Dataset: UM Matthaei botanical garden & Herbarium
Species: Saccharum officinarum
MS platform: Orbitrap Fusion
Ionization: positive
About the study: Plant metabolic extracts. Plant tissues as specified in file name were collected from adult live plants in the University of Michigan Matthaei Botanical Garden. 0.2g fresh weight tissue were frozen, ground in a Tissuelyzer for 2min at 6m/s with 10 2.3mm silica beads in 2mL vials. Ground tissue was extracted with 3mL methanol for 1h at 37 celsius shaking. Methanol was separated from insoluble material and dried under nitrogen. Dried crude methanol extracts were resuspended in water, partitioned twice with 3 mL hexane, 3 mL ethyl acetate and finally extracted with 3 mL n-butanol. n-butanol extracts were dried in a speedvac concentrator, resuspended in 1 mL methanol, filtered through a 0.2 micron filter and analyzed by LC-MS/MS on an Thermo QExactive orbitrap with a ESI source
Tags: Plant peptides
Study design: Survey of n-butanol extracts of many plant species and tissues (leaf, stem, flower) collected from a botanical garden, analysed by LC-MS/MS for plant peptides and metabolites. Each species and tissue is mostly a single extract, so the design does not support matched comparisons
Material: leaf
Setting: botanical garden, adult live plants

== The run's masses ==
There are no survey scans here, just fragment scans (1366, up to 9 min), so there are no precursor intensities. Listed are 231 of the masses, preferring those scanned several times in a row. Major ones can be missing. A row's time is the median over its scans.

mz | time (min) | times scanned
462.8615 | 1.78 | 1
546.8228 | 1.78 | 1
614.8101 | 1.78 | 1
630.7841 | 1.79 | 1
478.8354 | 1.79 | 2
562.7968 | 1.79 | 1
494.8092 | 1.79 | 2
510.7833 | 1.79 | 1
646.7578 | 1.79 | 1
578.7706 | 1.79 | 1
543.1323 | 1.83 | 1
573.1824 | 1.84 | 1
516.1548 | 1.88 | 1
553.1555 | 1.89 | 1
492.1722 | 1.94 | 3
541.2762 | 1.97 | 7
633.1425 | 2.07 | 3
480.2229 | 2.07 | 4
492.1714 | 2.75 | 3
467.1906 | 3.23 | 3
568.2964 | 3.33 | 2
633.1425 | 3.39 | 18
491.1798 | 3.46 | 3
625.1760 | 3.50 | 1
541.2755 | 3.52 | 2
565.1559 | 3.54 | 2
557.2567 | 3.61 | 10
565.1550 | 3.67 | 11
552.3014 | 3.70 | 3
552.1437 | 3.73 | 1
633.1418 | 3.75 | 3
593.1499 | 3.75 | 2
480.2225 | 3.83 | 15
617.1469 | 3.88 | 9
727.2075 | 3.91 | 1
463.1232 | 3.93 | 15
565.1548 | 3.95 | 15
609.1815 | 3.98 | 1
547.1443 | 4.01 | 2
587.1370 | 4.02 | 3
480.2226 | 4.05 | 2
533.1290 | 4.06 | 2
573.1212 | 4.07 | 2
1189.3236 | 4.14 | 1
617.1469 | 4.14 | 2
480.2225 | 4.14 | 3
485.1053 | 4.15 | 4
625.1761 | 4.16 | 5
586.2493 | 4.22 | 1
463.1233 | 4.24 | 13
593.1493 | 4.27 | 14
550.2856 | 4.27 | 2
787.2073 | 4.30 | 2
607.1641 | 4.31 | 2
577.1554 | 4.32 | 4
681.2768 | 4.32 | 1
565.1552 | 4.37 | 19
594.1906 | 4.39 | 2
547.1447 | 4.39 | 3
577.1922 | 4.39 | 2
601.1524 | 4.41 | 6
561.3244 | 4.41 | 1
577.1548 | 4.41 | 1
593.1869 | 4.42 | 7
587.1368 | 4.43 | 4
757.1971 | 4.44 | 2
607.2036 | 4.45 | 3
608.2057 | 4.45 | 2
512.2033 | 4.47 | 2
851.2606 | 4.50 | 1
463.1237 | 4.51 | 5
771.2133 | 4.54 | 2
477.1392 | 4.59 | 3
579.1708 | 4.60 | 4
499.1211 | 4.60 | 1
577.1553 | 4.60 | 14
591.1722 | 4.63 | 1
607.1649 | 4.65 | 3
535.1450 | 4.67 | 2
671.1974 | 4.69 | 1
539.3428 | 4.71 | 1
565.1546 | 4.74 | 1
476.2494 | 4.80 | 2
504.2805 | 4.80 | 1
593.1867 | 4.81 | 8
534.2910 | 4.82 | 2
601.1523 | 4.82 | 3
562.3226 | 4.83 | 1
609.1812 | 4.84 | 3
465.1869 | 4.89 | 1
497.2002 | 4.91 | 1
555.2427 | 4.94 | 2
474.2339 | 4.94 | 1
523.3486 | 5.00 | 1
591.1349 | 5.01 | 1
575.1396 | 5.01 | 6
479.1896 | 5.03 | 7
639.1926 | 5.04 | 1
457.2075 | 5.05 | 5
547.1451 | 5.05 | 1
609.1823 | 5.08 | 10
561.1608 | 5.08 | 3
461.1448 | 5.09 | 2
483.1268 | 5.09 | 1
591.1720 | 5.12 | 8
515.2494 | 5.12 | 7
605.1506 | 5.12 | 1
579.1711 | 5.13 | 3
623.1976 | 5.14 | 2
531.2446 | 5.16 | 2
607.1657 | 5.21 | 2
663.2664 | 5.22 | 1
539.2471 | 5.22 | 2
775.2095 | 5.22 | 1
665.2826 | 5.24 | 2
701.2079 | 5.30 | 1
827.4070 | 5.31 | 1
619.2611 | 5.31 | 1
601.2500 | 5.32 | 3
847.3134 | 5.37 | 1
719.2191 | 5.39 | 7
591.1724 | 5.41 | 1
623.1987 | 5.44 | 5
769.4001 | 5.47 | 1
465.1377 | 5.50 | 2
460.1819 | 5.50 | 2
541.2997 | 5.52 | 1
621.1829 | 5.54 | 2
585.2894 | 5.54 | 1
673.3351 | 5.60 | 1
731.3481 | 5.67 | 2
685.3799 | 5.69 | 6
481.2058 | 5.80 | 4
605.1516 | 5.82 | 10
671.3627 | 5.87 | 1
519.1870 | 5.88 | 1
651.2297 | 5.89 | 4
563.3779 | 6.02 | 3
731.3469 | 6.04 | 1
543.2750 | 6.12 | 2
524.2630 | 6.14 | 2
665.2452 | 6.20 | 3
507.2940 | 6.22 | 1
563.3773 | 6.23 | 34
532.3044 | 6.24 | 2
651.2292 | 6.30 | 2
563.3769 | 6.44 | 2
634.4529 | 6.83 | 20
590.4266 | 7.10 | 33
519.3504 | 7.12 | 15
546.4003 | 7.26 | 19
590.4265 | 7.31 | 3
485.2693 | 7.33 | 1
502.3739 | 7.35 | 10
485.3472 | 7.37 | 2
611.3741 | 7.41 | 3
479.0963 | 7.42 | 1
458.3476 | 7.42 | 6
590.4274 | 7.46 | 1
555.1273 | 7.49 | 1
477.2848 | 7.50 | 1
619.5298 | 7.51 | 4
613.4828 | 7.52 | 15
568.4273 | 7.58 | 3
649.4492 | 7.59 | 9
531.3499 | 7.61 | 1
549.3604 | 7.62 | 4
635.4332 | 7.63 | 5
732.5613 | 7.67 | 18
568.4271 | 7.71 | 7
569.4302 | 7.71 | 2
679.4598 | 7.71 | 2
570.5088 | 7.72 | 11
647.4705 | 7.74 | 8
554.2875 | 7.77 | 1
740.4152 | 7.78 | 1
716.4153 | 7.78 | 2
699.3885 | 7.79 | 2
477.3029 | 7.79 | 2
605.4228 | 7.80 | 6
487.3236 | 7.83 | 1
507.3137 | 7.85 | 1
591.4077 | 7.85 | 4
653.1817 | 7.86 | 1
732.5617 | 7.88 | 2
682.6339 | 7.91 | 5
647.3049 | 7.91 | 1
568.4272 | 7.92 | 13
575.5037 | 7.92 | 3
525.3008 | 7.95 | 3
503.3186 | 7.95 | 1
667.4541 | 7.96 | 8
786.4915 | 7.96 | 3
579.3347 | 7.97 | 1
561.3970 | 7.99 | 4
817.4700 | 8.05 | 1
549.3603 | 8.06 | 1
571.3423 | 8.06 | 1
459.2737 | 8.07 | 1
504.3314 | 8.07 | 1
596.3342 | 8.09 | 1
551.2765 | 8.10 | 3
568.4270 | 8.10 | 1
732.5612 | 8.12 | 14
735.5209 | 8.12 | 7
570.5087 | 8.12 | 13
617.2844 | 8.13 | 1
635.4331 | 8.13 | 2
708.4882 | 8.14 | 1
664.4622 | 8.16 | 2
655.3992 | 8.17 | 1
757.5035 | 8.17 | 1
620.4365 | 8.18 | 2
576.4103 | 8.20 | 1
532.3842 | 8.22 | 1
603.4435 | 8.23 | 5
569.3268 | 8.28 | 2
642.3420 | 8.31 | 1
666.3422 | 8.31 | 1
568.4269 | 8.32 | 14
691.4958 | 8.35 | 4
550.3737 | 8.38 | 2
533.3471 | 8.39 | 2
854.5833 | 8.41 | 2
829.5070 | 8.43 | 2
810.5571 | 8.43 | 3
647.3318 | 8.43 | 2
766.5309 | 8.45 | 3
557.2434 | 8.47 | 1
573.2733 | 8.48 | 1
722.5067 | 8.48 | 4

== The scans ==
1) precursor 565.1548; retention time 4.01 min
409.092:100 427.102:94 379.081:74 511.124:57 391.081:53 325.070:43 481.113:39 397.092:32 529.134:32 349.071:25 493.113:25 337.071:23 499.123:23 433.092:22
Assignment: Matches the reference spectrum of Isoschaftoside. Formula C26H28O14, ion [M+H]+, structure O=c1cc(-c2ccc(O)cc2)oc2c(C3OC(CO)C(O)C(O)C3O)c(O)c(C3OCC(O)C(O)C3O)c(O)c12. Could also be Schaftoside (O=c1cc(-c2ccc(O)cc2)oc2c(C3OCC(O)C(O)C3O)c(O)c(C3OC(CO)C(O)C(O)C3O)c(O)c12). Compound class: Flavonoids.
Fragment ions: m/z 325.070 C18H13O6+; m/z 337.071 C19H13O6+; m/z 397.092 C21H17O8+; m/z 427.102 C22H19O9+; m/z 433.092 C24H17O8+; m/z 481.113 C25H21O10+; m/z 493.113 C26H21O10+; m/z 499.123 C25H23O11+; m/z 511.124 C26H23O11+; m/z 529.134 C26H25O12+

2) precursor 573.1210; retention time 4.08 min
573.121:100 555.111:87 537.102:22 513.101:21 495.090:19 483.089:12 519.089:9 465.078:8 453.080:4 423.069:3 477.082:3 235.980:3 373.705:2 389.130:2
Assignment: Tentatively 6,8-Di-C-arabionopyranosylluteolin, O=c1cc(-c2ccc(O)c(O)c2)oc2c(C3OCC(O)C(O)C3O)c(O)c(C3OCC(O)C(O)C3O)c(O)c12 or a related isomer (C25H26O14, [M+Na]+). Estimated probability 0.51.
Fragment ions: m/z 465.078 C22H18NaO10+; m/z 483.089 C22H20NaO11+; m/z 513.101 C23H22NaO12+; m/z 555.111 C25H24NaO13+; m/z 573.121 C25H26NaO14+ precursor
Ranked candidates for C25H26O14 [M+Na]+: 19% 6,8-Di-C-arabionopyranosylluteolin, O=c1cc(-c2ccc(O)c(O)c2)oc2c(C3OCC(O)C(O)C3O)c(O)c(C3OCC(O)C(O)C3O)c(O)c12; 81% none of these

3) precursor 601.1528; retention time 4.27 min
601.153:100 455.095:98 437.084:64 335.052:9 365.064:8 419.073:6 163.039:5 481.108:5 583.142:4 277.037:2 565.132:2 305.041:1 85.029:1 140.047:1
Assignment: C27H30O14, [M+Na]+: isovitexin 2''-O-rhamnoside or an isomer (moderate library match). CC1OC(OC2C(c3c(O)cc4oc(-c5ccc(O)cc5)cc(=O)c4c3O)OC(CO)C(O)C2O)C(O)C(O)C1O The isomer Vitexin-2''-O-rhamnoside (CC1OC(OC2C(c3c(O)cc(O)c4c(=O)cc(-c5ccc(O)cc5)oc34)OC(CO)C(O)C2O)C(O)C(O)C1O) fits about as well. Compound class: Phenylpropanoids and polyketides / Flavonoids.
Fragment ions: m/z 85.029 C4H5O2+; m/z 305.041 C16H10NaO5+; m/z 335.052 C17H12NaO6+; m/z 365.064 C18H14NaO7+; m/z 419.073 C21H16NaO8+; m/z 437.084 C21H18NaO9+; m/z 455.095 C21H20NaO10+; m/z 583.142 C27H28NaO13+; m/z 601.153 C27H30NaO14+ precursor

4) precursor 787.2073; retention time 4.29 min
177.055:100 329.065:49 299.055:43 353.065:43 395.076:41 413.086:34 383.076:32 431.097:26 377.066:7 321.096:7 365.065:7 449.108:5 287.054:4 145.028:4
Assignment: COc1cc(C=CC(=O)OCC2OC(OC3C(c4c(O)cc5oc(-c6ccc(O)c(O)c6)cc(=O)c5c4O)OC(CO)C(O)C3O)C(O)C(O)C2O)ccc1O or a close isomer (C37H38O19, [M+H]+). Estimated probability 0.98. Class: Flavonoids.
Fragment ions: m/z 145.028 C9H5O2+; m/z 177.055 C10H9O3+; m/z 287.054 C15H11O6+; m/z 299.055 C16H11O6+; m/z 321.096 C16H17O7+; m/z 329.065 C17H13O7+; m/z 353.065 C19H13O7+; m/z 365.065 C20H13O7+; m/z 377.066 C21H13O7+; m/z 383.076 C20H15O8+; m/z 395.076 C21H15O8+; m/z 413.086 C21H17O9+; m/z 431.097 C21H19O10+; m/z 449.108 C21H21O11+
Ranked candidates for C37H38O19 [M+H]+: 19% COc1cc(C=CC(=O)OCC2OC(OC3C(c4c(O)cc5oc(-c6ccc(O)c(O)c6)cc(=O)c5c4O)OC(CO)C(O)C3O)C(O)C(O)C2O)ccc1O; 8% 7-O-(6-feruoylglucosyl)isoorientin, COc1cc(C=CC(=O)OCC2OC(Oc3cc4oc(-c5ccc(O)c(O)c5)cc(=O)c4c(O)c3C3OC(CO)C(O)C(O)C3O)C(O)C(O)C2O)ccc1O; 73% none of these

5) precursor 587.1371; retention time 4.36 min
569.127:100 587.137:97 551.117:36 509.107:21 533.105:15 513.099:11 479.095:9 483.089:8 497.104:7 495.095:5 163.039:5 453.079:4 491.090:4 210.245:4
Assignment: Tentatively Schaftoside, O=c1cc(-c2ccc(O)cc2)oc2c(C3OCC(O)C(O)C3O)c(O)c(C3OC(CO)C(O)C(O)C3O)c(O)c12 (C26H28O14, [M+Na]+). Estimated probability 0.59. Class: Flavonoids.
Fragment ions: m/z 163.039 C9H7O3+; m/z 479.095 C23H20NaO10+; m/z 483.089 C22H20NaO11+; m/z 495.095 C25H19O11+; m/z 497.104 C23H22NaO11+; m/z 513.099 C23H22NaO12+; m/z 569.127 C26H26NaO13+; m/z 587.137 C26H28NaO14+ precursor
Ranked candidates for C26H28O14 [M+Na]+: 59% Schaftoside, O=c1cc(-c2ccc(O)cc2)oc2c(C3OCC(O)C(O)C3O)c(O)c(C3OC(CO)C(O)C(O)C3O)c(O)c12; 11% Isoschaftoside, O=c1cc(-c2ccc(O)cc2)oc2c(C3OC(CO)C(O)C(O)C3O)c(O)c(C3OCC(O)C(O)C3O)c(O)c12; 3% COc1ccc(-c2cc(=O)c3c(O)c(C4OCC(O)C(O)C4O)c(O)c(C4OCC(O)C(O)C4O)c3o2)cc1O; 27% none of these

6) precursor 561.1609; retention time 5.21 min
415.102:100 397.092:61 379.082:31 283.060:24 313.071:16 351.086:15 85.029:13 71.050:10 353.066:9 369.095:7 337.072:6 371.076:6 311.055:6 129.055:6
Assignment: [M+H]+ of C27H28O13; probably cassiaoccidentalin A, CC1OC(c2c(O)cc3oc(-c4ccc(O)cc4)cc(=O)c3c2O)C(OC2OC(C)C(O)C(O)C2O)C(=O)C1O or a near isomer. Estimated probability 0.89. Class: Flavonoids.
Fragment ions: m/z 71.050 C4H7O+; m/z 85.029 C4H5O2+; m/z 129.055 C6H9O3+; m/z 283.060 C16H11O5+; m/z 311.055 C17H11O6+; m/z 313.071 C17H13O6+; m/z 337.072 C19H13O6+; m/z 351.086 C20H15O6+; m/z 353.066 C19H13O7+; m/z 371.076 C19H15O8+; m/z 379.082 C21H15O7+; m/z 397.092 C21H17O8+; m/z 415.102 C21H19O9+
Ranked candidates for C27H28O13 [M+H]+: 16% cassiaoccidentalin A, CC1OC(c2c(O)cc3oc(-c4ccc(O)cc4)cc(=O)c3c2O)C(OC2OC(C)C(O)C(O)C2O)C(=O)C1O; 4% CC1OC(c2c(O)cc(O)c3c(=O)cc(-c4ccc(O)cc4)oc23)C(OC2OC(C)C(O)C(O)C2O)C(=O)C1O; 80% none of these

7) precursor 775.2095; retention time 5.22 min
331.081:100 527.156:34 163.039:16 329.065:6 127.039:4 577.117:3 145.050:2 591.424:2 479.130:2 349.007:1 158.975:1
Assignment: [M+H]+ of C36H38O19; probably COc1cc(C(O)C(CO)Oc2c(OC)cc(-c3cc(=O)c4c(O)cc(OC5OC(COC(=O)CC(=O)O)C(O)C(O)C5O)cc4o3)cc2OC)ccc1O or a near isomer. Estimated probability 0.83.
Fragment ions: m/z 127.039 C6H7O3+; m/z 163.039 C9H7O3+; m/z 329.065 C17H13O7+; m/z 331.081 C17H15O7+; m/z 527.156 C27H27O11+
Ranked candidates for C36H38O19 [M+H]+: 47% COc1cc(C(O)C(CO)Oc2c(OC)cc(-c3cc(=O)c4c(O)cc(OC5OC(COC(=O)CC(=O)O)C(O)C(O)C5O)cc4o3)cc2OC)ccc1O; 53% none of these

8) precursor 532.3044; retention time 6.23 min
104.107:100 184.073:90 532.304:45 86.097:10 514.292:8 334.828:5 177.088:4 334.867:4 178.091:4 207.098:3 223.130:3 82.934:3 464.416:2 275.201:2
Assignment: Probably PC 18:3, C26H46NO8P, as [M+H]+. Estimated probability 0.73.
Fragment ions: m/z 86.097 C5H12N+; m/z 104.107 C5H14NO+; m/z 184.073 C5H15NO4P+; m/z 514.292 C26H45NO7P+; m/z 532.304 C26H47NO8P+ precursor

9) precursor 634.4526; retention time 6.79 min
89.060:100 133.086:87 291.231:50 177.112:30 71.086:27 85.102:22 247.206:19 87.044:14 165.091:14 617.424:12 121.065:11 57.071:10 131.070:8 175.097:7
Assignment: [M+NH4]+, C33H60O10, CCCCCCCCCc1ccc(OCCOCCOCCOCCOCCOCCOCCOCCOCCO)cc1, Nonoxynol-9 [level 2]. Belongs to Benzenoids / Phenol ethers.
Fragment ions: m/z 57.071 C4H9+ (piece *CCCC); m/z 71.086 C5H11+ (piece *CCCCC); m/z 85.102 C6H13+ (piece *CCCCCC); m/z 87.044 C4H7O2+; m/z 89.060 C4H9O2+ (piece *CCOCCO); m/z 121.065 C8H9O+; m/z 131.070 C6H11O3+; m/z 133.086 C6H13O3+ (piece *CCOCCOCCO); m/z 165.091 C10H13O2+; m/z 175.097 C8H15O4+; m/z 177.112 C8H17O4+ (piece *CCOCCOCCOCCO); m/z 247.206 C17H27O+ (piece *CCOc1ccc(CCCCCCCCC)cc1); m/z 291.231 C19H31O2+ (piece *CCOCCOc1ccc(CCCCCCCCC)cc1); m/z 617.424 C33H61O10+

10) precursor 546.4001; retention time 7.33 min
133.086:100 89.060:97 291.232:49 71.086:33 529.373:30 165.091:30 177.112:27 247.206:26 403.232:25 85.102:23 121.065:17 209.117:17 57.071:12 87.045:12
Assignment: Tentatively CCCCCCCCCc1ccc(OCCOCCOCCOCCOCCOCCOCCO)cc1 or a related isomer (C29H52O8, [M+NH4]+). Estimated probability 0.52. Class: Benzene and substituted derivatives.
Fragment ions: m/z 57.071 C4H9+; m/z 71.086 C5H11+; m/z 85.102 C6H13+; m/z 87.045 C4H7O2+; m/z 121.065 C8H9O+; m/z 165.091 C10H13O2+; m/z 209.117 C12H17O3+; m/z 247.206 C17H27O+; m/z 291.232 C19H31O2+; m/z 403.232 C20H35O8+; m/z 529.373 C29H53O8+
Ranked candidates for C29H52O8 [M+NH4]+: 22% CCCCCCCCCc1ccc(OCCOCCOCCOCCOCCOCCOCCO)cc1; 18% CCCCCCC(C)(C)c1ccc(OCCOCCOCCOCCOCCOCCOCCO)cc1; 60% none of these

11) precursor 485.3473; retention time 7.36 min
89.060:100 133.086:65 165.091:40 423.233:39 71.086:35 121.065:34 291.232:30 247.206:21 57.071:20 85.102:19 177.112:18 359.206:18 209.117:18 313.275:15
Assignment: Tentatively CCCCCCCCCc1ccc(OCCOCCOCCOCCOCCOCCO)cc1 or a related isomer (C27H48O7, [M+H]+). Estimated probability 0.53. Class: Phenol ethers.
Fragment ions: m/z 57.071 C4H9+; m/z 71.086 C5H11+; m/z 85.102 C6H13+; m/z 121.065 C8H9O+; m/z 165.091 C10H13O2+; m/z 209.117 C12H17O3+; m/z 247.206 C17H27O+; m/z 291.232 C19H31O2+; m/z 313.275 C19H37O3+; m/z 359.206 C18H31O7+
Ranked candidates for C27H48O7 [M+H]+: 32% CCCCCCCCCc1ccc(OCCOCCOCCOCCOCCOCCO)cc1; 12% CCCCCCC(C)(C)c1ccc(OCCOCCOCCOCCOCCOCCO)cc1; 4% CCC(C)CCC(CC)c1ccc(OCCOCCOCCOCCOCCOCCO)cc1; 52% none of these

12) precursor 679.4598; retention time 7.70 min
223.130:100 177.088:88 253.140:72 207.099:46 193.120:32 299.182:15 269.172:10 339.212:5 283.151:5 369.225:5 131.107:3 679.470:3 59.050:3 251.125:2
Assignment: [M+Na]+ of C33H68O12, probably PPG (11), CC(O)COC(C)COC(C)COC(C)COC(C)COC(C)COC(C)COC(C)COC(C)COC(C)COC(C)CO. Another ion of the same compound would help confirm this. Estimated probability 0.75.
Fragment ions: m/z 269.172 C13H26NaO4+; m/z 299.182 C14H28NaO5+

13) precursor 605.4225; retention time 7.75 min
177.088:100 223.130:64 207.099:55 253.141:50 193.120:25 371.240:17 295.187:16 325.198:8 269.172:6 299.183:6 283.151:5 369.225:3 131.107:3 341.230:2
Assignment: Tentatively Polidocanol, CCCCCCCCCCCCOCCOCCOCCOCCOCCOCCOCCOCCOCCO or a related isomer (C30H62O10, [M+Na]+). Another ion of the same compound would help confirm this. Estimated probability 0.67.
Fragment ions: m/z 269.172 C13H26NaO4+; m/z 299.183 C14H28NaO5+; m/z 371.240 C18H36NaO6+

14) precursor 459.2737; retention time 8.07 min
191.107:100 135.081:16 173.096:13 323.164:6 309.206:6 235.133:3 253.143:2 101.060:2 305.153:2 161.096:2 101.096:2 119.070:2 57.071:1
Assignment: [M+H]+ of C27H38O6, probably CCCCOCCOCC(O)COc1ccc(C(C)(C)c2ccc(OCC3CO3)cc2)cc1. Estimated probability 0.71. Class: Benzene and substituted derivatives.
Fragment ions: m/z 135.081 C9H11O+; m/z 173.096 C12H13O+; m/z 191.107 C12H15O2+ (piece *C(C)(C)c1ccc(OCC2CO2)cc1); m/z 309.206 C18H29O4+ (piece *C(C)(C)c1ccc(OCC(O)COCCOCCCC)cc1)
Ranked candidates for C27H38O6 [M+H]+: 71% CCCCOCCOCC(O)COc1ccc(C(C)(C)c2ccc(OCC3CO3)cc2)cc1; 29% none of these

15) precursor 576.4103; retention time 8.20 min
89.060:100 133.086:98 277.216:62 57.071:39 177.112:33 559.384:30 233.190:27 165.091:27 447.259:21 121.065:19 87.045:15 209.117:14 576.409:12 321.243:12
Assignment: Tentatively Anapoe-X-114, CC(C)(C)CC(C)(C)c1ccc(OCCOCCOCCOCCOCCOCCOCCOCCO)cc1 (C30H54O9, [M+NH4]+). Estimated probability 0.54.
Fragment ions: m/z 57.071 C4H9+; m/z 87.045 C4H7O2+; m/z 89.060 C4H9O2+; m/z 121.065 C8H9O+; m/z 133.086 C6H13O3+; m/z 165.091 C10H13O2+; m/z 177.112 C8H17O4+; m/z 209.117 C12H17O3+; m/z 233.190 C16H25O+; m/z 277.216 C18H29O2+; m/z 447.259 C22H39O9+; m/z 559.384 C30H55O9+; m/z 576.409 C30H58NO9+ precursor
Ranked candidates for C30H54O9 [M+NH4]+: 54% Anapoe-X-114, CC(C)(C)CC(C)(C)c1ccc(OCCOCCOCCOCCOCCOCCOCCOCCO)cc1; 11% CCCCCCCCc1ccc(OCCOCCOCCOCCOCCOCCOCCOCCO)cc1; 35% none of these

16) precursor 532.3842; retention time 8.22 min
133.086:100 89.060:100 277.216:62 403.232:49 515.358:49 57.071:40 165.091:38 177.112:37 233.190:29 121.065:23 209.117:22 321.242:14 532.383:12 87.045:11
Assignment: [M+NH4]+ of C28H50O8, probably CC(C)(C)CC(C)(C)c1ccc(OCCOCCOCCOCCOCCOCCOCCO)cc1. Estimated probability 0.79. Class: Benzene and substituted derivatives.
Fragment ions: m/z 57.071 C4H9+ (piece *C(C)(C)C); m/z 87.045 C4H7O2+; m/z 121.065 C8H9O+; m/z 165.091 C10H13O2+; m/z 209.117 C12H17O3+; m/z 233.190 C16H25O+ (piece *CCOc1ccc(C(C)(C)CC(C)(C)C)cc1); m/z 277.216 C18H29O2+ (piece *CCOCCOc1ccc(C(C)(C)CC(C)(C)C)cc1); m/z 403.232 C20H35O8+ (piece *c1ccc(OCCOCCOCCOCCOCCOCCOCCO)cc1); m/z 515.358 C28H51O8+; m/z 532.383 C28H54NO8+ precursor
Ranked candidates for C28H50O8 [M+NH4]+: 79% CC(C)(C)CC(C)(C)c1ccc(OCCOCCOCCOCCOCCOCCOCCO)cc1; 21% none of these

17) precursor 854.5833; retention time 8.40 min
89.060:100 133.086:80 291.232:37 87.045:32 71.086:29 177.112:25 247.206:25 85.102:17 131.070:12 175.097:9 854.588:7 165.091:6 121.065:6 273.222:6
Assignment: Tentatively CCCCCCCCCc1ccc(OCCOCCOCCOCCOCCOCCOCCOCCOCCOCCOCCOCCOCCOCCO)cc1 or a related isomer (C43H80O15, [M+NH4]+). Estimated probability 0.52. Class: Phenol ethers.
Fragment ions: m/z 71.086 C5H11+; m/z 85.102 C6H13+; m/z 87.045 C4H7O2+; m/z 89.060 C4H9O2+; m/z 121.065 C8H9O+; m/z 131.070 C6H11O3+; m/z 133.086 C6H13O3+; m/z 165.091 C10H13O2+; m/z 175.097 C8H15O4+; m/z 177.112 C8H17O4+; m/z 247.206 C17H27O+; m/z 273.222 C19H29O+; m/z 291.232 C19H31O2+; m/z 854.588 C43H84NO15+ precursor
Ranked candidates for C43H80O15 [M+NH4]+: 33% CCCCCCCCCc1ccc(OCCOCCOCCOCCOCCOCCOCCOCCOCCOCCOCCOCCOCCOCCO)cc1; 6% CCC(C)CCC(CC)c1ccc(OCCOCCOCCOCCOCCOCCOCCOCCOCCOCCOCCOCCOCCOCCO)cc1; 4% CCCCCCC(C)(C)c1ccc(OCCOCCOCCOCCOCCOCCOCCOCCOCCOCCOCCOCCOCCOCCO)cc1; 57% none of these

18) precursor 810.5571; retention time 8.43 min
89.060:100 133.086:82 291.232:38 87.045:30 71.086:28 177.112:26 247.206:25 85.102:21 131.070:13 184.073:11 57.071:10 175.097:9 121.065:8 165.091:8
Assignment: Tentatively CCCCCCCCCc1ccc(OCCOCCOCCOCCOCCOCCOCCOCCOCCOCCOCCOCCOCCO)cc1 or a related isomer (C41H76O14, [M+NH4]+). Estimated probability 0.52.
Fragment ions: m/z 57.071 C4H9+; m/z 71.086 C5H11+; m/z 85.102 C6H13+; m/z 87.045 C4H7O2+; m/z 89.060 C4H9O2+; m/z 121.065 C8H9O+; m/z 131.070 C6H11O3+; m/z 133.086 C6H13O3+; m/z 165.091 C10H13O2+; m/z 175.097 C8H15O4+; m/z 177.112 C8H17O4+; m/z 247.206 C17H27O+; m/z 291.232 C19H31O2+
Ranked candidates for C41H76O14 [M+NH4]+: 23% CCCCCCCCCc1ccc(OCCOCCOCCOCCOCCOCCOCCOCCOCCOCCOCCOCCOCCO)cc1; 5% CCCCCCC(C)(C)c1ccc(OCCOCCOCCOCCOCCOCCOCCOCCOCCOCCOCCOCCOCCO)cc1; 5% CCC(C)CCC(CC)c1ccc(OCCOCCOCCOCCOCCOCCOCCOCCOCCOCCOCCOCCOCCO)cc1; 3% CCCCCC(C)(CC)c1ccc(OCCOCCOCCOCCOCCOCCOCCOCCOCCOCCOCCOCCOCCO)cc1; 64% none of these

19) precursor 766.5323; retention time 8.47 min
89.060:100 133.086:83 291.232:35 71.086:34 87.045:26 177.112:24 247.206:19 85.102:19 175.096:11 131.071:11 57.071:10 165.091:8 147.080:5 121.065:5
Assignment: Tentatively CCCCCCCCCc1ccc(OCCOCCOCCOCCOCCOCCOCCOCCOCCOCCOCCOCCO)cc1 or a related isomer (C39H72O13, [M+NH4]+). Estimated probability 0.53. Class: Phenol ethers.
Fragment ions: m/z 57.071 C4H9+; m/z 71.086 C5H11+; m/z 85.102 C6H13+; m/z 87.045 C4H7O2+; m/z 89.060 C4H9O2+; m/z 121.065 C8H9O+; m/z 131.071 C6H11O3+; m/z 133.086 C6H13O3+; m/z 147.080 C10H11O+; m/z 165.091 C10H13O2+; m/z 175.096 C8H15O4+; m/z 177.112 C8H17O4+; m/z 247.206 C17H27O+; m/z 291.232 C19H31O2+
Ranked candidates for C39H72O13 [M+NH4]+: 34% CCCCCCCCCc1ccc(OCCOCCOCCOCCOCCOCCOCCOCCOCCOCCOCCOCCO)cc1; 10% CCCCCCC(C)(C)c1ccc(OCCOCCOCCOCCOCCOCCOCCOCCOCCOCCOCCOCCO)cc1; 6% CCC(C)CCC(CC)c1ccc(OCCOCCOCCOCCOCCOCCOCCOCCOCCOCCOCCOCCO)cc1; 3% CCCCC(CCCC)c1ccc(OCCOCCOCCOCCOCCOCCOCCOCCOCCOCCOCCOCCO)cc1; 47% none of these

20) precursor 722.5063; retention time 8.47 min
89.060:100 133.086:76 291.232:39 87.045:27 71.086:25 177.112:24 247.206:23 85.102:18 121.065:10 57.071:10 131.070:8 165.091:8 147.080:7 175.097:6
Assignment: Tentatively CCCCCCCCCc1ccc(OCCOCCOCCOCCOCCOCCOCCOCCOCCOCCOCCO)cc1 or a related isomer (C37H68O12, [M+NH4]+). Estimated probability 0.53. Class: Phenol ethers.
Fragment ions: m/z 57.071 C4H9+; m/z 71.086 C5H11+; m/z 85.102 C6H13+; m/z 87.045 C4H7O2+; m/z 89.060 C4H9O2+; m/z 121.065 C8H9O+; m/z 131.070 C6H11O3+; m/z 133.086 C6H13O3+; m/z 147.080 C10H11O+; m/z 165.091 C10H13O2+; m/z 175.097 C8H15O4+; m/z 177.112 C8H17O4+; m/z 247.206 C17H27O+; m/z 291.232 C19H31O2+
Ranked candidates for C37H68O12 [M+NH4]+: 37% CCCCCCCCCc1ccc(OCCOCCOCCOCCOCCOCCOCCOCCOCCOCCOCCO)cc1; 11% CCCCCCC(C)(C)c1ccc(OCCOCCOCCOCCOCCOCCOCCOCCOCCOCCOCCO)cc1; 6% CCC(C)CCC(CC)c1ccc(OCCOCCOCCOCCOCCOCCOCCOCCOCCOCCOCCO)cc1; 46% none of these

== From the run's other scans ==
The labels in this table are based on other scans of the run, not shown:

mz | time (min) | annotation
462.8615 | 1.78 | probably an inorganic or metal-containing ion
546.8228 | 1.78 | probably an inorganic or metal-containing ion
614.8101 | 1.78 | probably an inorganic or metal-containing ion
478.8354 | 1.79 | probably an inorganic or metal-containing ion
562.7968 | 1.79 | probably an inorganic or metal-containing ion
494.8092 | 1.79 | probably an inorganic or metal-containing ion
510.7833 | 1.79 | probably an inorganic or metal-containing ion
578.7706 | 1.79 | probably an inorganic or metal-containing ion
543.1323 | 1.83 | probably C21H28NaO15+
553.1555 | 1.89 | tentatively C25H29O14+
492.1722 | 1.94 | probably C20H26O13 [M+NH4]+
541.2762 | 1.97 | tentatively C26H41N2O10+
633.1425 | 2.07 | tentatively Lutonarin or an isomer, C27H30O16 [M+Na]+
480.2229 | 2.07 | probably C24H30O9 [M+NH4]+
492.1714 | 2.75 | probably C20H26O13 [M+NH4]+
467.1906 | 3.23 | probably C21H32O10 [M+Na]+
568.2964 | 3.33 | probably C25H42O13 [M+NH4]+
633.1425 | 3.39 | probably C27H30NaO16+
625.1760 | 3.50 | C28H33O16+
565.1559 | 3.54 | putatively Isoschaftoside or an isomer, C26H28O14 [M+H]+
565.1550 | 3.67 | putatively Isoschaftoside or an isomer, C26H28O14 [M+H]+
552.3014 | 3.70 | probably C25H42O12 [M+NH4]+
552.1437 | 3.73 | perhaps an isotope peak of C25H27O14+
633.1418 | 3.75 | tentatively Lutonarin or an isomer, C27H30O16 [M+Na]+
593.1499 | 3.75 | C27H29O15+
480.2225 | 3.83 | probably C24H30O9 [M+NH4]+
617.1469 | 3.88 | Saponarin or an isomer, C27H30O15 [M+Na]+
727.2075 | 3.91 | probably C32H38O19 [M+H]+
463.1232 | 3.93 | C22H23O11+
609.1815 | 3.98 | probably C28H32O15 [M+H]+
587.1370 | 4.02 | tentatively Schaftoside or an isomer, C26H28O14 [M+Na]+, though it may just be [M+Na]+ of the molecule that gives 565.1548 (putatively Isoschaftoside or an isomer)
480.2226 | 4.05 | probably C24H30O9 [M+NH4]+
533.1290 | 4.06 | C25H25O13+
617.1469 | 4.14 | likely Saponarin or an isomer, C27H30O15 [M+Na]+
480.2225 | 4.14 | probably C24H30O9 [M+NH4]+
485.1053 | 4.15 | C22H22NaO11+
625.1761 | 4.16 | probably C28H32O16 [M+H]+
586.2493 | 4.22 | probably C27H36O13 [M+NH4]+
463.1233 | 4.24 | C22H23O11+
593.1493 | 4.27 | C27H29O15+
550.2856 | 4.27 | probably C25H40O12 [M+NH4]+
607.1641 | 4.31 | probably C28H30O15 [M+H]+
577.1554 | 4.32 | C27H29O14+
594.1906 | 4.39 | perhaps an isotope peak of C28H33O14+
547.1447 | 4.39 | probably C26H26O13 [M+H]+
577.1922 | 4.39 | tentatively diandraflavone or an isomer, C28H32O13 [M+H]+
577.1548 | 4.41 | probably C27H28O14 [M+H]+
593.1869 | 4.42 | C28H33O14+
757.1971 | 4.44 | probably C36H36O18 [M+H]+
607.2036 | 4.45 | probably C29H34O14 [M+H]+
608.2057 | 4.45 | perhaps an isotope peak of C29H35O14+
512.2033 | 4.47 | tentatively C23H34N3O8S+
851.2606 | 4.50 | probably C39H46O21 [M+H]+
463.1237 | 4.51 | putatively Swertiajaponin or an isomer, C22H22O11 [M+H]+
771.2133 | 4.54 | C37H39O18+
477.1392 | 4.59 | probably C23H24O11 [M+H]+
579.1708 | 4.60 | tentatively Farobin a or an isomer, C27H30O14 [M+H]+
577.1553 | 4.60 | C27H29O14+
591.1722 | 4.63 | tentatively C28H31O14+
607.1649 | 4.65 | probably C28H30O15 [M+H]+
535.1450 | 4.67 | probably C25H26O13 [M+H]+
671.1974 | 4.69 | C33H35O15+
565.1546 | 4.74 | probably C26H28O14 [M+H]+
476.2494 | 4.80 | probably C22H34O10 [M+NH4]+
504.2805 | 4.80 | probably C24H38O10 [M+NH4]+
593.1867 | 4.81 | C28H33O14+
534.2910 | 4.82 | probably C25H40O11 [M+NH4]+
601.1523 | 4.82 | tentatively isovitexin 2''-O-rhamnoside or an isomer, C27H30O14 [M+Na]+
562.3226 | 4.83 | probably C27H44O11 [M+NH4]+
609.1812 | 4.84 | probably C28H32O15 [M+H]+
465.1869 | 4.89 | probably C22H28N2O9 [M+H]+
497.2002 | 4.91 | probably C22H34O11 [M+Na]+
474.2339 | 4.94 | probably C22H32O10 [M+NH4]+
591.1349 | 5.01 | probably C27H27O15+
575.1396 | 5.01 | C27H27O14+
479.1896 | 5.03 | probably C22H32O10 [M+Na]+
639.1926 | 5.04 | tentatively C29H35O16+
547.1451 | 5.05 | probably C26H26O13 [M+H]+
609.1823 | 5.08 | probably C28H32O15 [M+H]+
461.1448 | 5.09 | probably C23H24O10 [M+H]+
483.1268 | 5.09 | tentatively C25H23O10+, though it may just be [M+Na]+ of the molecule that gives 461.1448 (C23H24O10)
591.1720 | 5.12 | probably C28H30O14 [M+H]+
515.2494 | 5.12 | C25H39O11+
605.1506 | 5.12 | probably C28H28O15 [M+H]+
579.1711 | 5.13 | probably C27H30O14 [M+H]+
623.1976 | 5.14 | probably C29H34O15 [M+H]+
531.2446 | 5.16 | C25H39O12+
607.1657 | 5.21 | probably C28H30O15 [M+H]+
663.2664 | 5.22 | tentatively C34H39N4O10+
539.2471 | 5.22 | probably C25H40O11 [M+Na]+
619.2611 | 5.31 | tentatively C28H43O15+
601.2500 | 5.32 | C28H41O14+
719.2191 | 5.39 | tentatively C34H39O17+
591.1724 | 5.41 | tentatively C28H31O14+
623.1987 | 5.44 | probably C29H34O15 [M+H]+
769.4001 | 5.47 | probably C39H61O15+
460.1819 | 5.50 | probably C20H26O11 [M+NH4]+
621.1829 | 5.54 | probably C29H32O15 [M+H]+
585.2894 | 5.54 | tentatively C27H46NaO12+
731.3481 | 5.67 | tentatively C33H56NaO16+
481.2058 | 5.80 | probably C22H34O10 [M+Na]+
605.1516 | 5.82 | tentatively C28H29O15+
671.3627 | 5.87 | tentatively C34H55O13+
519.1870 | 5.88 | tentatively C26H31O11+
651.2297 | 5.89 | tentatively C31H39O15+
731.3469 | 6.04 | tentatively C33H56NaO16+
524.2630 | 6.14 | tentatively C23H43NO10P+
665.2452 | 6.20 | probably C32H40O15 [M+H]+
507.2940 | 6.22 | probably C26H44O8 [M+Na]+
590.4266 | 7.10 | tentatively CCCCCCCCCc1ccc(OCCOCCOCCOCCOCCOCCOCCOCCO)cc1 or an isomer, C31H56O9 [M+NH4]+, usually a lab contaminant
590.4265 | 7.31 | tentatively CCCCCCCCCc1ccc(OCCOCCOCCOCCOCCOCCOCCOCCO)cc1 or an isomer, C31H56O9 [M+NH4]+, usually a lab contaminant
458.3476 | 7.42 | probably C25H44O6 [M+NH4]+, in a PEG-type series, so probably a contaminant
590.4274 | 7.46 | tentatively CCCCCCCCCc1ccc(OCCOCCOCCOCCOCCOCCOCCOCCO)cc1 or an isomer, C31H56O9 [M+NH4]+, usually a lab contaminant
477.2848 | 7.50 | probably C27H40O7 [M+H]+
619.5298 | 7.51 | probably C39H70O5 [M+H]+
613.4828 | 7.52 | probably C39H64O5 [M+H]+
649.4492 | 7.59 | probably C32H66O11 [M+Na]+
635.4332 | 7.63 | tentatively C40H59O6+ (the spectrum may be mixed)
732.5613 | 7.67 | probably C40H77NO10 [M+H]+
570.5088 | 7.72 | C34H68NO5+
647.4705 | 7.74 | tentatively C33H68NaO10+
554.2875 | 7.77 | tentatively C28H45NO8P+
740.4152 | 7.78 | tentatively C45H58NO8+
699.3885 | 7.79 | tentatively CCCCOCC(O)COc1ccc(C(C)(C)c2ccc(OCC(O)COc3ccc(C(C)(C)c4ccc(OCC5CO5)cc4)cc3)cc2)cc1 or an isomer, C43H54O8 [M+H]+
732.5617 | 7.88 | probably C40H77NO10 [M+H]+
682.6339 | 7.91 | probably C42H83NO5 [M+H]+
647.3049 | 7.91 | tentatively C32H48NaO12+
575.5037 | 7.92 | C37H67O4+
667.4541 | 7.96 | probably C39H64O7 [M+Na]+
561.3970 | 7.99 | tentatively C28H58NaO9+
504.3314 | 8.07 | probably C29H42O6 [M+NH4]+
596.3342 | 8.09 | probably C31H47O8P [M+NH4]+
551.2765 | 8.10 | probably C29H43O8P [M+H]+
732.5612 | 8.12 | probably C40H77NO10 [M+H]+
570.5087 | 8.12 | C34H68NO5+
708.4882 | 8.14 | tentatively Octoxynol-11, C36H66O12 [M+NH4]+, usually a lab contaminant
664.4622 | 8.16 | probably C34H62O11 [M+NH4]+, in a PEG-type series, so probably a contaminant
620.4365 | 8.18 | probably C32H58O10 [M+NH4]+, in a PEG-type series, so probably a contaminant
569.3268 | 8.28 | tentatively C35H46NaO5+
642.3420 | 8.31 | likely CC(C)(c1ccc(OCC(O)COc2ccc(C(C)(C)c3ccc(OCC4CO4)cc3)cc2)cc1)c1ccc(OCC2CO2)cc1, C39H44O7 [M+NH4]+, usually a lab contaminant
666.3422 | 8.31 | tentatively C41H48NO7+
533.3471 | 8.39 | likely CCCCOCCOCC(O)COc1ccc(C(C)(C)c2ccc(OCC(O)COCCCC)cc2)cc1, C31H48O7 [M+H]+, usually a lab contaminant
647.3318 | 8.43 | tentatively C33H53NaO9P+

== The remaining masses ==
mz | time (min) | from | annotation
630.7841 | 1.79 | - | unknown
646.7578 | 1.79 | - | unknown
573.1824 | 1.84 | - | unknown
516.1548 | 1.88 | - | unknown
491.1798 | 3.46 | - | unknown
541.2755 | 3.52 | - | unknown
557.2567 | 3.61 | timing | probably [M+Na]+ of the molecule that gives 552.3014 (C25H42O12)
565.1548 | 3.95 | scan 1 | putatively Isoschaftoside or an isomer, C26H28O14 [M+H]+
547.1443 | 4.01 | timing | probably [M+H-H2O]+ of the molecule that gives 565.1548 (putatively Isoschaftoside or an isomer)
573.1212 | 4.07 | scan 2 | tentatively 6,8-Di-C-arabionopyranosylluteolin or an isomer, C25H26O14 [M+Na]+
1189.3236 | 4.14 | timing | probably [2M+H]+ of the molecule that gives 617.1469 (likely Saponarin or an isomer)
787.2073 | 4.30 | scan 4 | COc1cc(C=CC(=O)OCC2OC(OC3C(c4c(O)cc5oc(-c6ccc(O)c(O)c6)cc(=O)c5c4O)OC(CO)C(O)C3O)C(O)C(O)C2O)ccc1O or an isomer, C37H38O19 [M+H]+
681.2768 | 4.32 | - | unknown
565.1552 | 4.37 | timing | probably [M+H]+ of the molecule that gives 587.1368 (tentatively Schaftoside)
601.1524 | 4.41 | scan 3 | tentatively isovitexin 2''-O-rhamnoside or an isomer, C27H30O14 [M+Na]+
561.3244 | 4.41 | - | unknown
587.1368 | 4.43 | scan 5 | tentatively Schaftoside, C26H28O14 [M+Na]+
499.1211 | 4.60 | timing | probably [M+Na]+ of the molecule that gives 477.1392 (C23H24O11)
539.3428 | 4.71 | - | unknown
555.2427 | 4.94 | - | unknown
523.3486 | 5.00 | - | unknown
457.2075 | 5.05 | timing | probably [M+H]+ of the molecule that gives 479.1896 (C22H32O10)
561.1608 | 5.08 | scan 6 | likely cassiaoccidentalin A or an isomer, C27H28O13 [M+H]+
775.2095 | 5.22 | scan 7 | likely COc1cc(C(O)C(CO)Oc2c(OC)cc(-c3cc(=O)c4c(O)cc(OC5OC(COC(=O)CC(=O)O)C(O)C(O)C5O)cc4o3)cc2OC)ccc1O or an isomer, C36H38O19 [M+H]+
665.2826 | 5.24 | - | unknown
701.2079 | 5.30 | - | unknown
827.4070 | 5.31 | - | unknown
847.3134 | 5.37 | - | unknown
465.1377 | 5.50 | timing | probably [M+Na]+ of the molecule that gives 460.1819 (C20H26O11)
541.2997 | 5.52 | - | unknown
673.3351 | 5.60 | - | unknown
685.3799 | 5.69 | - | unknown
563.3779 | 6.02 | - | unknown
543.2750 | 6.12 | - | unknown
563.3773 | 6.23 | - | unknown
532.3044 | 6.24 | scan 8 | likely PC 18:3, C26H46NO8P [M+H]+
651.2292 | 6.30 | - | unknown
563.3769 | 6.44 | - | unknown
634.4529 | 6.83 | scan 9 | putatively Nonoxynol-9, C33H60O10 [M+NH4]+, usually a lab contaminant
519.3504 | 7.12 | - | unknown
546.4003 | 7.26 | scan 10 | tentatively CCCCCCCCCc1ccc(OCCOCCOCCOCCOCCOCCOCCO)cc1 or an isomer, C29H52O8 [M+NH4]+, usually a lab contaminant
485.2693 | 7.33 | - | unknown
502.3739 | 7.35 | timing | probably [M+NH4]+ of the molecule that gives 485.3472 (tentatively CCCCCCCCCc1ccc(OCCOCCOCCOCCOCCOCCO)cc1 or an isomer), usually a lab contaminant
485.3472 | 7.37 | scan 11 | tentatively CCCCCCCCCc1ccc(OCCOCCOCCOCCOCCOCCO)cc1 or an isomer, C27H48O7 [M+H]+, usually a lab contaminant
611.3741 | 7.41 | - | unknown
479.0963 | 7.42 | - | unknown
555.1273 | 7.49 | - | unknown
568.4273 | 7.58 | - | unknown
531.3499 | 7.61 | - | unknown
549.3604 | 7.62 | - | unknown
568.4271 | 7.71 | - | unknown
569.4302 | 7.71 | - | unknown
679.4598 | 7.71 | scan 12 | likely PPG (11), C33H68O12 [M+Na]+, usually a lab contaminant
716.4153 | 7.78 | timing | probably [M+NH4]+ of the molecule that gives 699.3885 (C43H54O8)
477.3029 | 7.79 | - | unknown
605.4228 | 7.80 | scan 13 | tentatively Polidocanol or an isomer, C30H62O10 [M+Na]+, usually a lab contaminant
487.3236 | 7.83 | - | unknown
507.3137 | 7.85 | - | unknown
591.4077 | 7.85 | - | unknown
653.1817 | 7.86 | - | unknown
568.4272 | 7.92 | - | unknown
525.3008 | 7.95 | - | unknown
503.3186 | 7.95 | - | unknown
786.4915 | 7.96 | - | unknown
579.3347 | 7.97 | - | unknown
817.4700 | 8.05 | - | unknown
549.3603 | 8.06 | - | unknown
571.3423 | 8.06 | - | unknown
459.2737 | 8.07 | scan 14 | likely CCCCOCCOCC(O)COc1ccc(C(C)(C)c2ccc(OCC3CO3)cc2)cc1, C27H38O6 [M+H]+, usually a lab contaminant
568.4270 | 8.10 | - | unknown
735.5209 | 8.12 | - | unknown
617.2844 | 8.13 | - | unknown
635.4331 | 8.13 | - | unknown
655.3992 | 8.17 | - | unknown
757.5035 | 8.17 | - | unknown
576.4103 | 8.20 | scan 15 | tentatively Anapoe-X-114, C30H54O9 [M+NH4]+, usually a lab contaminant
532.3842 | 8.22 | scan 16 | likely CC(C)(C)CC(C)(C)c1ccc(OCCOCCOCCOCCOCCOCCOCCO)cc1, C28H50O8 [M+NH4]+, usually a lab contaminant
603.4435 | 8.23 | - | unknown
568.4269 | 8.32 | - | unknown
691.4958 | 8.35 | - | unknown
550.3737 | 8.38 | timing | probably [M+NH4]+ of the molecule that gives 533.3471 (C31H48O7), usually a lab contaminant
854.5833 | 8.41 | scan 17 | tentatively CCCCCCCCCc1ccc(OCCOCCOCCOCCOCCOCCOCCOCCOCCOCCOCCOCCOCCOCCO)cc1 or an isomer, C43H80O15 [M+NH4]+, usually a lab contaminant
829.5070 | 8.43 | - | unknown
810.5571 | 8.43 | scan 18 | tentatively CCCCCCCCCc1ccc(OCCOCCOCCOCCOCCOCCOCCOCCOCCOCCOCCOCCOCCO)cc1 or an isomer, C41H76O14 [M+NH4]+, usually a lab contaminant
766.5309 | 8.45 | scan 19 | tentatively CCCCCCCCCc1ccc(OCCOCCOCCOCCOCCOCCOCCOCCOCCOCCOCCOCCO)cc1 or an isomer, C39H72O13 [M+NH4]+, usually a lab contaminant
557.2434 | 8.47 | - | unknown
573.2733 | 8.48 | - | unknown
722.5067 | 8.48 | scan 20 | tentatively CCCCCCCCCc1ccc(OCCOCCOCCOCCOCCOCCOCCOCCOCCOCCOCCO)cc1 or an isomer, C37H68O12 [M+NH4]+, usually a lab contaminant

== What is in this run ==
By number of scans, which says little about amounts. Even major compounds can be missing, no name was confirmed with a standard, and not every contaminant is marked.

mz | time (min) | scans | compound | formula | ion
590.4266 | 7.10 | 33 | tentatively CCCCCCCCCc1ccc(OCCOCCOCCOCCOCCOCCOCCOCCO)cc1 or an isomer, usually a lab contaminant | C31H56O9 | [M+NH4]+
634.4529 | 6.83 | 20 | putatively Nonoxynol-9, usually a lab contaminant | C33H60O10 | [M+NH4]+
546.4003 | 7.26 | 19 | tentatively CCCCCCCCCc1ccc(OCCOCCOCCOCCOCCOCCOCCO)cc1 or an isomer, usually a lab contaminant | C29H52O8 | [M+NH4]+
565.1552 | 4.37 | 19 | tentatively Schaftoside | C26H28O14 | probably [M+H]+
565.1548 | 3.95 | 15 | putatively Isoschaftoside or an isomer | C26H28O14 | [M+H]+
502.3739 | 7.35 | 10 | tentatively CCCCCCCCCc1ccc(OCCOCCOCCOCCOCCOCCO)cc1 or an isomer, usually a lab contaminant | C27H48O7 | probably [M+NH4]+
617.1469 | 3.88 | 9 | Saponarin or an isomer | C27H30O15 | [M+Na]+
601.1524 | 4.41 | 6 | tentatively isovitexin 2''-O-rhamnoside or an isomer | C27H30O14 | [M+Na]+
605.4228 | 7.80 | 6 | tentatively Polidocanol or an isomer, usually a lab contaminant | C30H62O10 | [M+Na]+
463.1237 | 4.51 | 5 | putatively Swertiajaponin or an isomer | C22H22O11 | [M+H]+
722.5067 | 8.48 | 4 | tentatively CCCCCCCCCc1ccc(OCCOCCOCCOCCOCCOCCOCCOCCOCCOCCOCCO)cc1 or an isomer, usually a lab contaminant | C37H68O12 | [M+NH4]+
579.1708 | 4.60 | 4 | tentatively Farobin a or an isomer | C27H30O14 | [M+H]+
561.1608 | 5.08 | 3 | likely cassiaoccidentalin A or an isomer | C27H28O13 | [M+H]+
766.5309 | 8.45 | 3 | tentatively CCCCCCCCCc1ccc(OCCOCCOCCOCCOCCOCCOCCOCCOCCOCCOCCOCCO)cc1 or an isomer, usually a lab contaminant | C39H72O13 | [M+NH4]+
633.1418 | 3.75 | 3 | tentatively Lutonarin or an isomer | C27H30O16 | [M+Na]+
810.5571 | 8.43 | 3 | tentatively CCCCCCCCCc1ccc(OCCOCCOCCOCCOCCOCCOCCOCCOCCOCCOCCOCCOCCO)cc1 or an isomer, usually a lab contaminant | C41H76O14 | [M+NH4]+
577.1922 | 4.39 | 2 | tentatively diandraflavone or an isomer | C28H32O13 | [M+H]+
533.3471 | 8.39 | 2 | likely CCCCOCCOCC(O)COc1ccc(C(C)(C)c2ccc(OCC(O)COCCCC)cc2)cc1, usually a lab contaminant | C31H48O7 | [M+H]+
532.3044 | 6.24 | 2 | likely PC 18:3 | C26H46NO8P | [M+H]+
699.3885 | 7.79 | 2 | tentatively CCCCOCC(O)COc1ccc(C(C)(C)c2ccc(OCC(O)COc3ccc(C(C)(C)c4ccc(OCC5CO5)cc4)cc3)cc2)cc1 or an isomer | C43H54O8 | [M+H]+
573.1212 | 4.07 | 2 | tentatively 6,8-Di-C-arabionopyranosylluteolin or an isomer | C25H26O14 | [M+Na]+
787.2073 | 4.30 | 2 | COc1cc(C=CC(=O)OCC2OC(OC3C(c4c(O)cc5oc(-c6ccc(O)c(O)c6)cc(=O)c5c4O)OC(CO)C(O)C3O)C(O)C(O)C2O)ccc1O or an isomer | C37H38O19 | [M+H]+
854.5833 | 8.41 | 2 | tentatively CCCCCCCCCc1ccc(OCCOCCOCCOCCOCCOCCOCCOCCOCCOCCOCCOCCOCCOCCO)cc1 or an isomer, usually a lab contaminant | C43H80O15 | [M+NH4]+
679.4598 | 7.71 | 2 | likely PPG (11), usually a lab contaminant | C33H68O12 | [M+Na]+
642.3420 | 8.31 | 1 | likely CC(C)(c1ccc(OCC(O)COc2ccc(C(C)(C)c3ccc(OCC4CO4)cc3)cc2)cc1)c1ccc(OCC2CO2)cc1, usually a lab contaminant | C39H44O7 | [M+NH4]+
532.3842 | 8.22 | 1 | likely CC(C)(C)CC(C)(C)c1ccc(OCCOCCOCCOCCOCCOCCOCCO)cc1, usually a lab contaminant | C28H50O8 | [M+NH4]+
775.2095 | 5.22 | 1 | likely COc1cc(C(O)C(CO)Oc2c(OC)cc(-c3cc(=O)c4c(O)cc(OC5OC(COC(=O)CC(=O)O)C(O)C(O)C5O)cc4o3)cc2OC)ccc1O or an isomer | C36H38O19 | [M+H]+
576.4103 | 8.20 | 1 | tentatively Anapoe-X-114, usually a lab contaminant | C30H54O9 | [M+NH4]+
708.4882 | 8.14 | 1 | tentatively Octoxynol-11, usually a lab contaminant | C36H66O12 | [M+NH4]+
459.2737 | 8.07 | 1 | likely CCCCOCCOCC(O)COc1ccc(C(C)(C)c2ccc(OCC3CO3)cc2)cc1, usually a lab contaminant | C27H38O6 | [M+H]+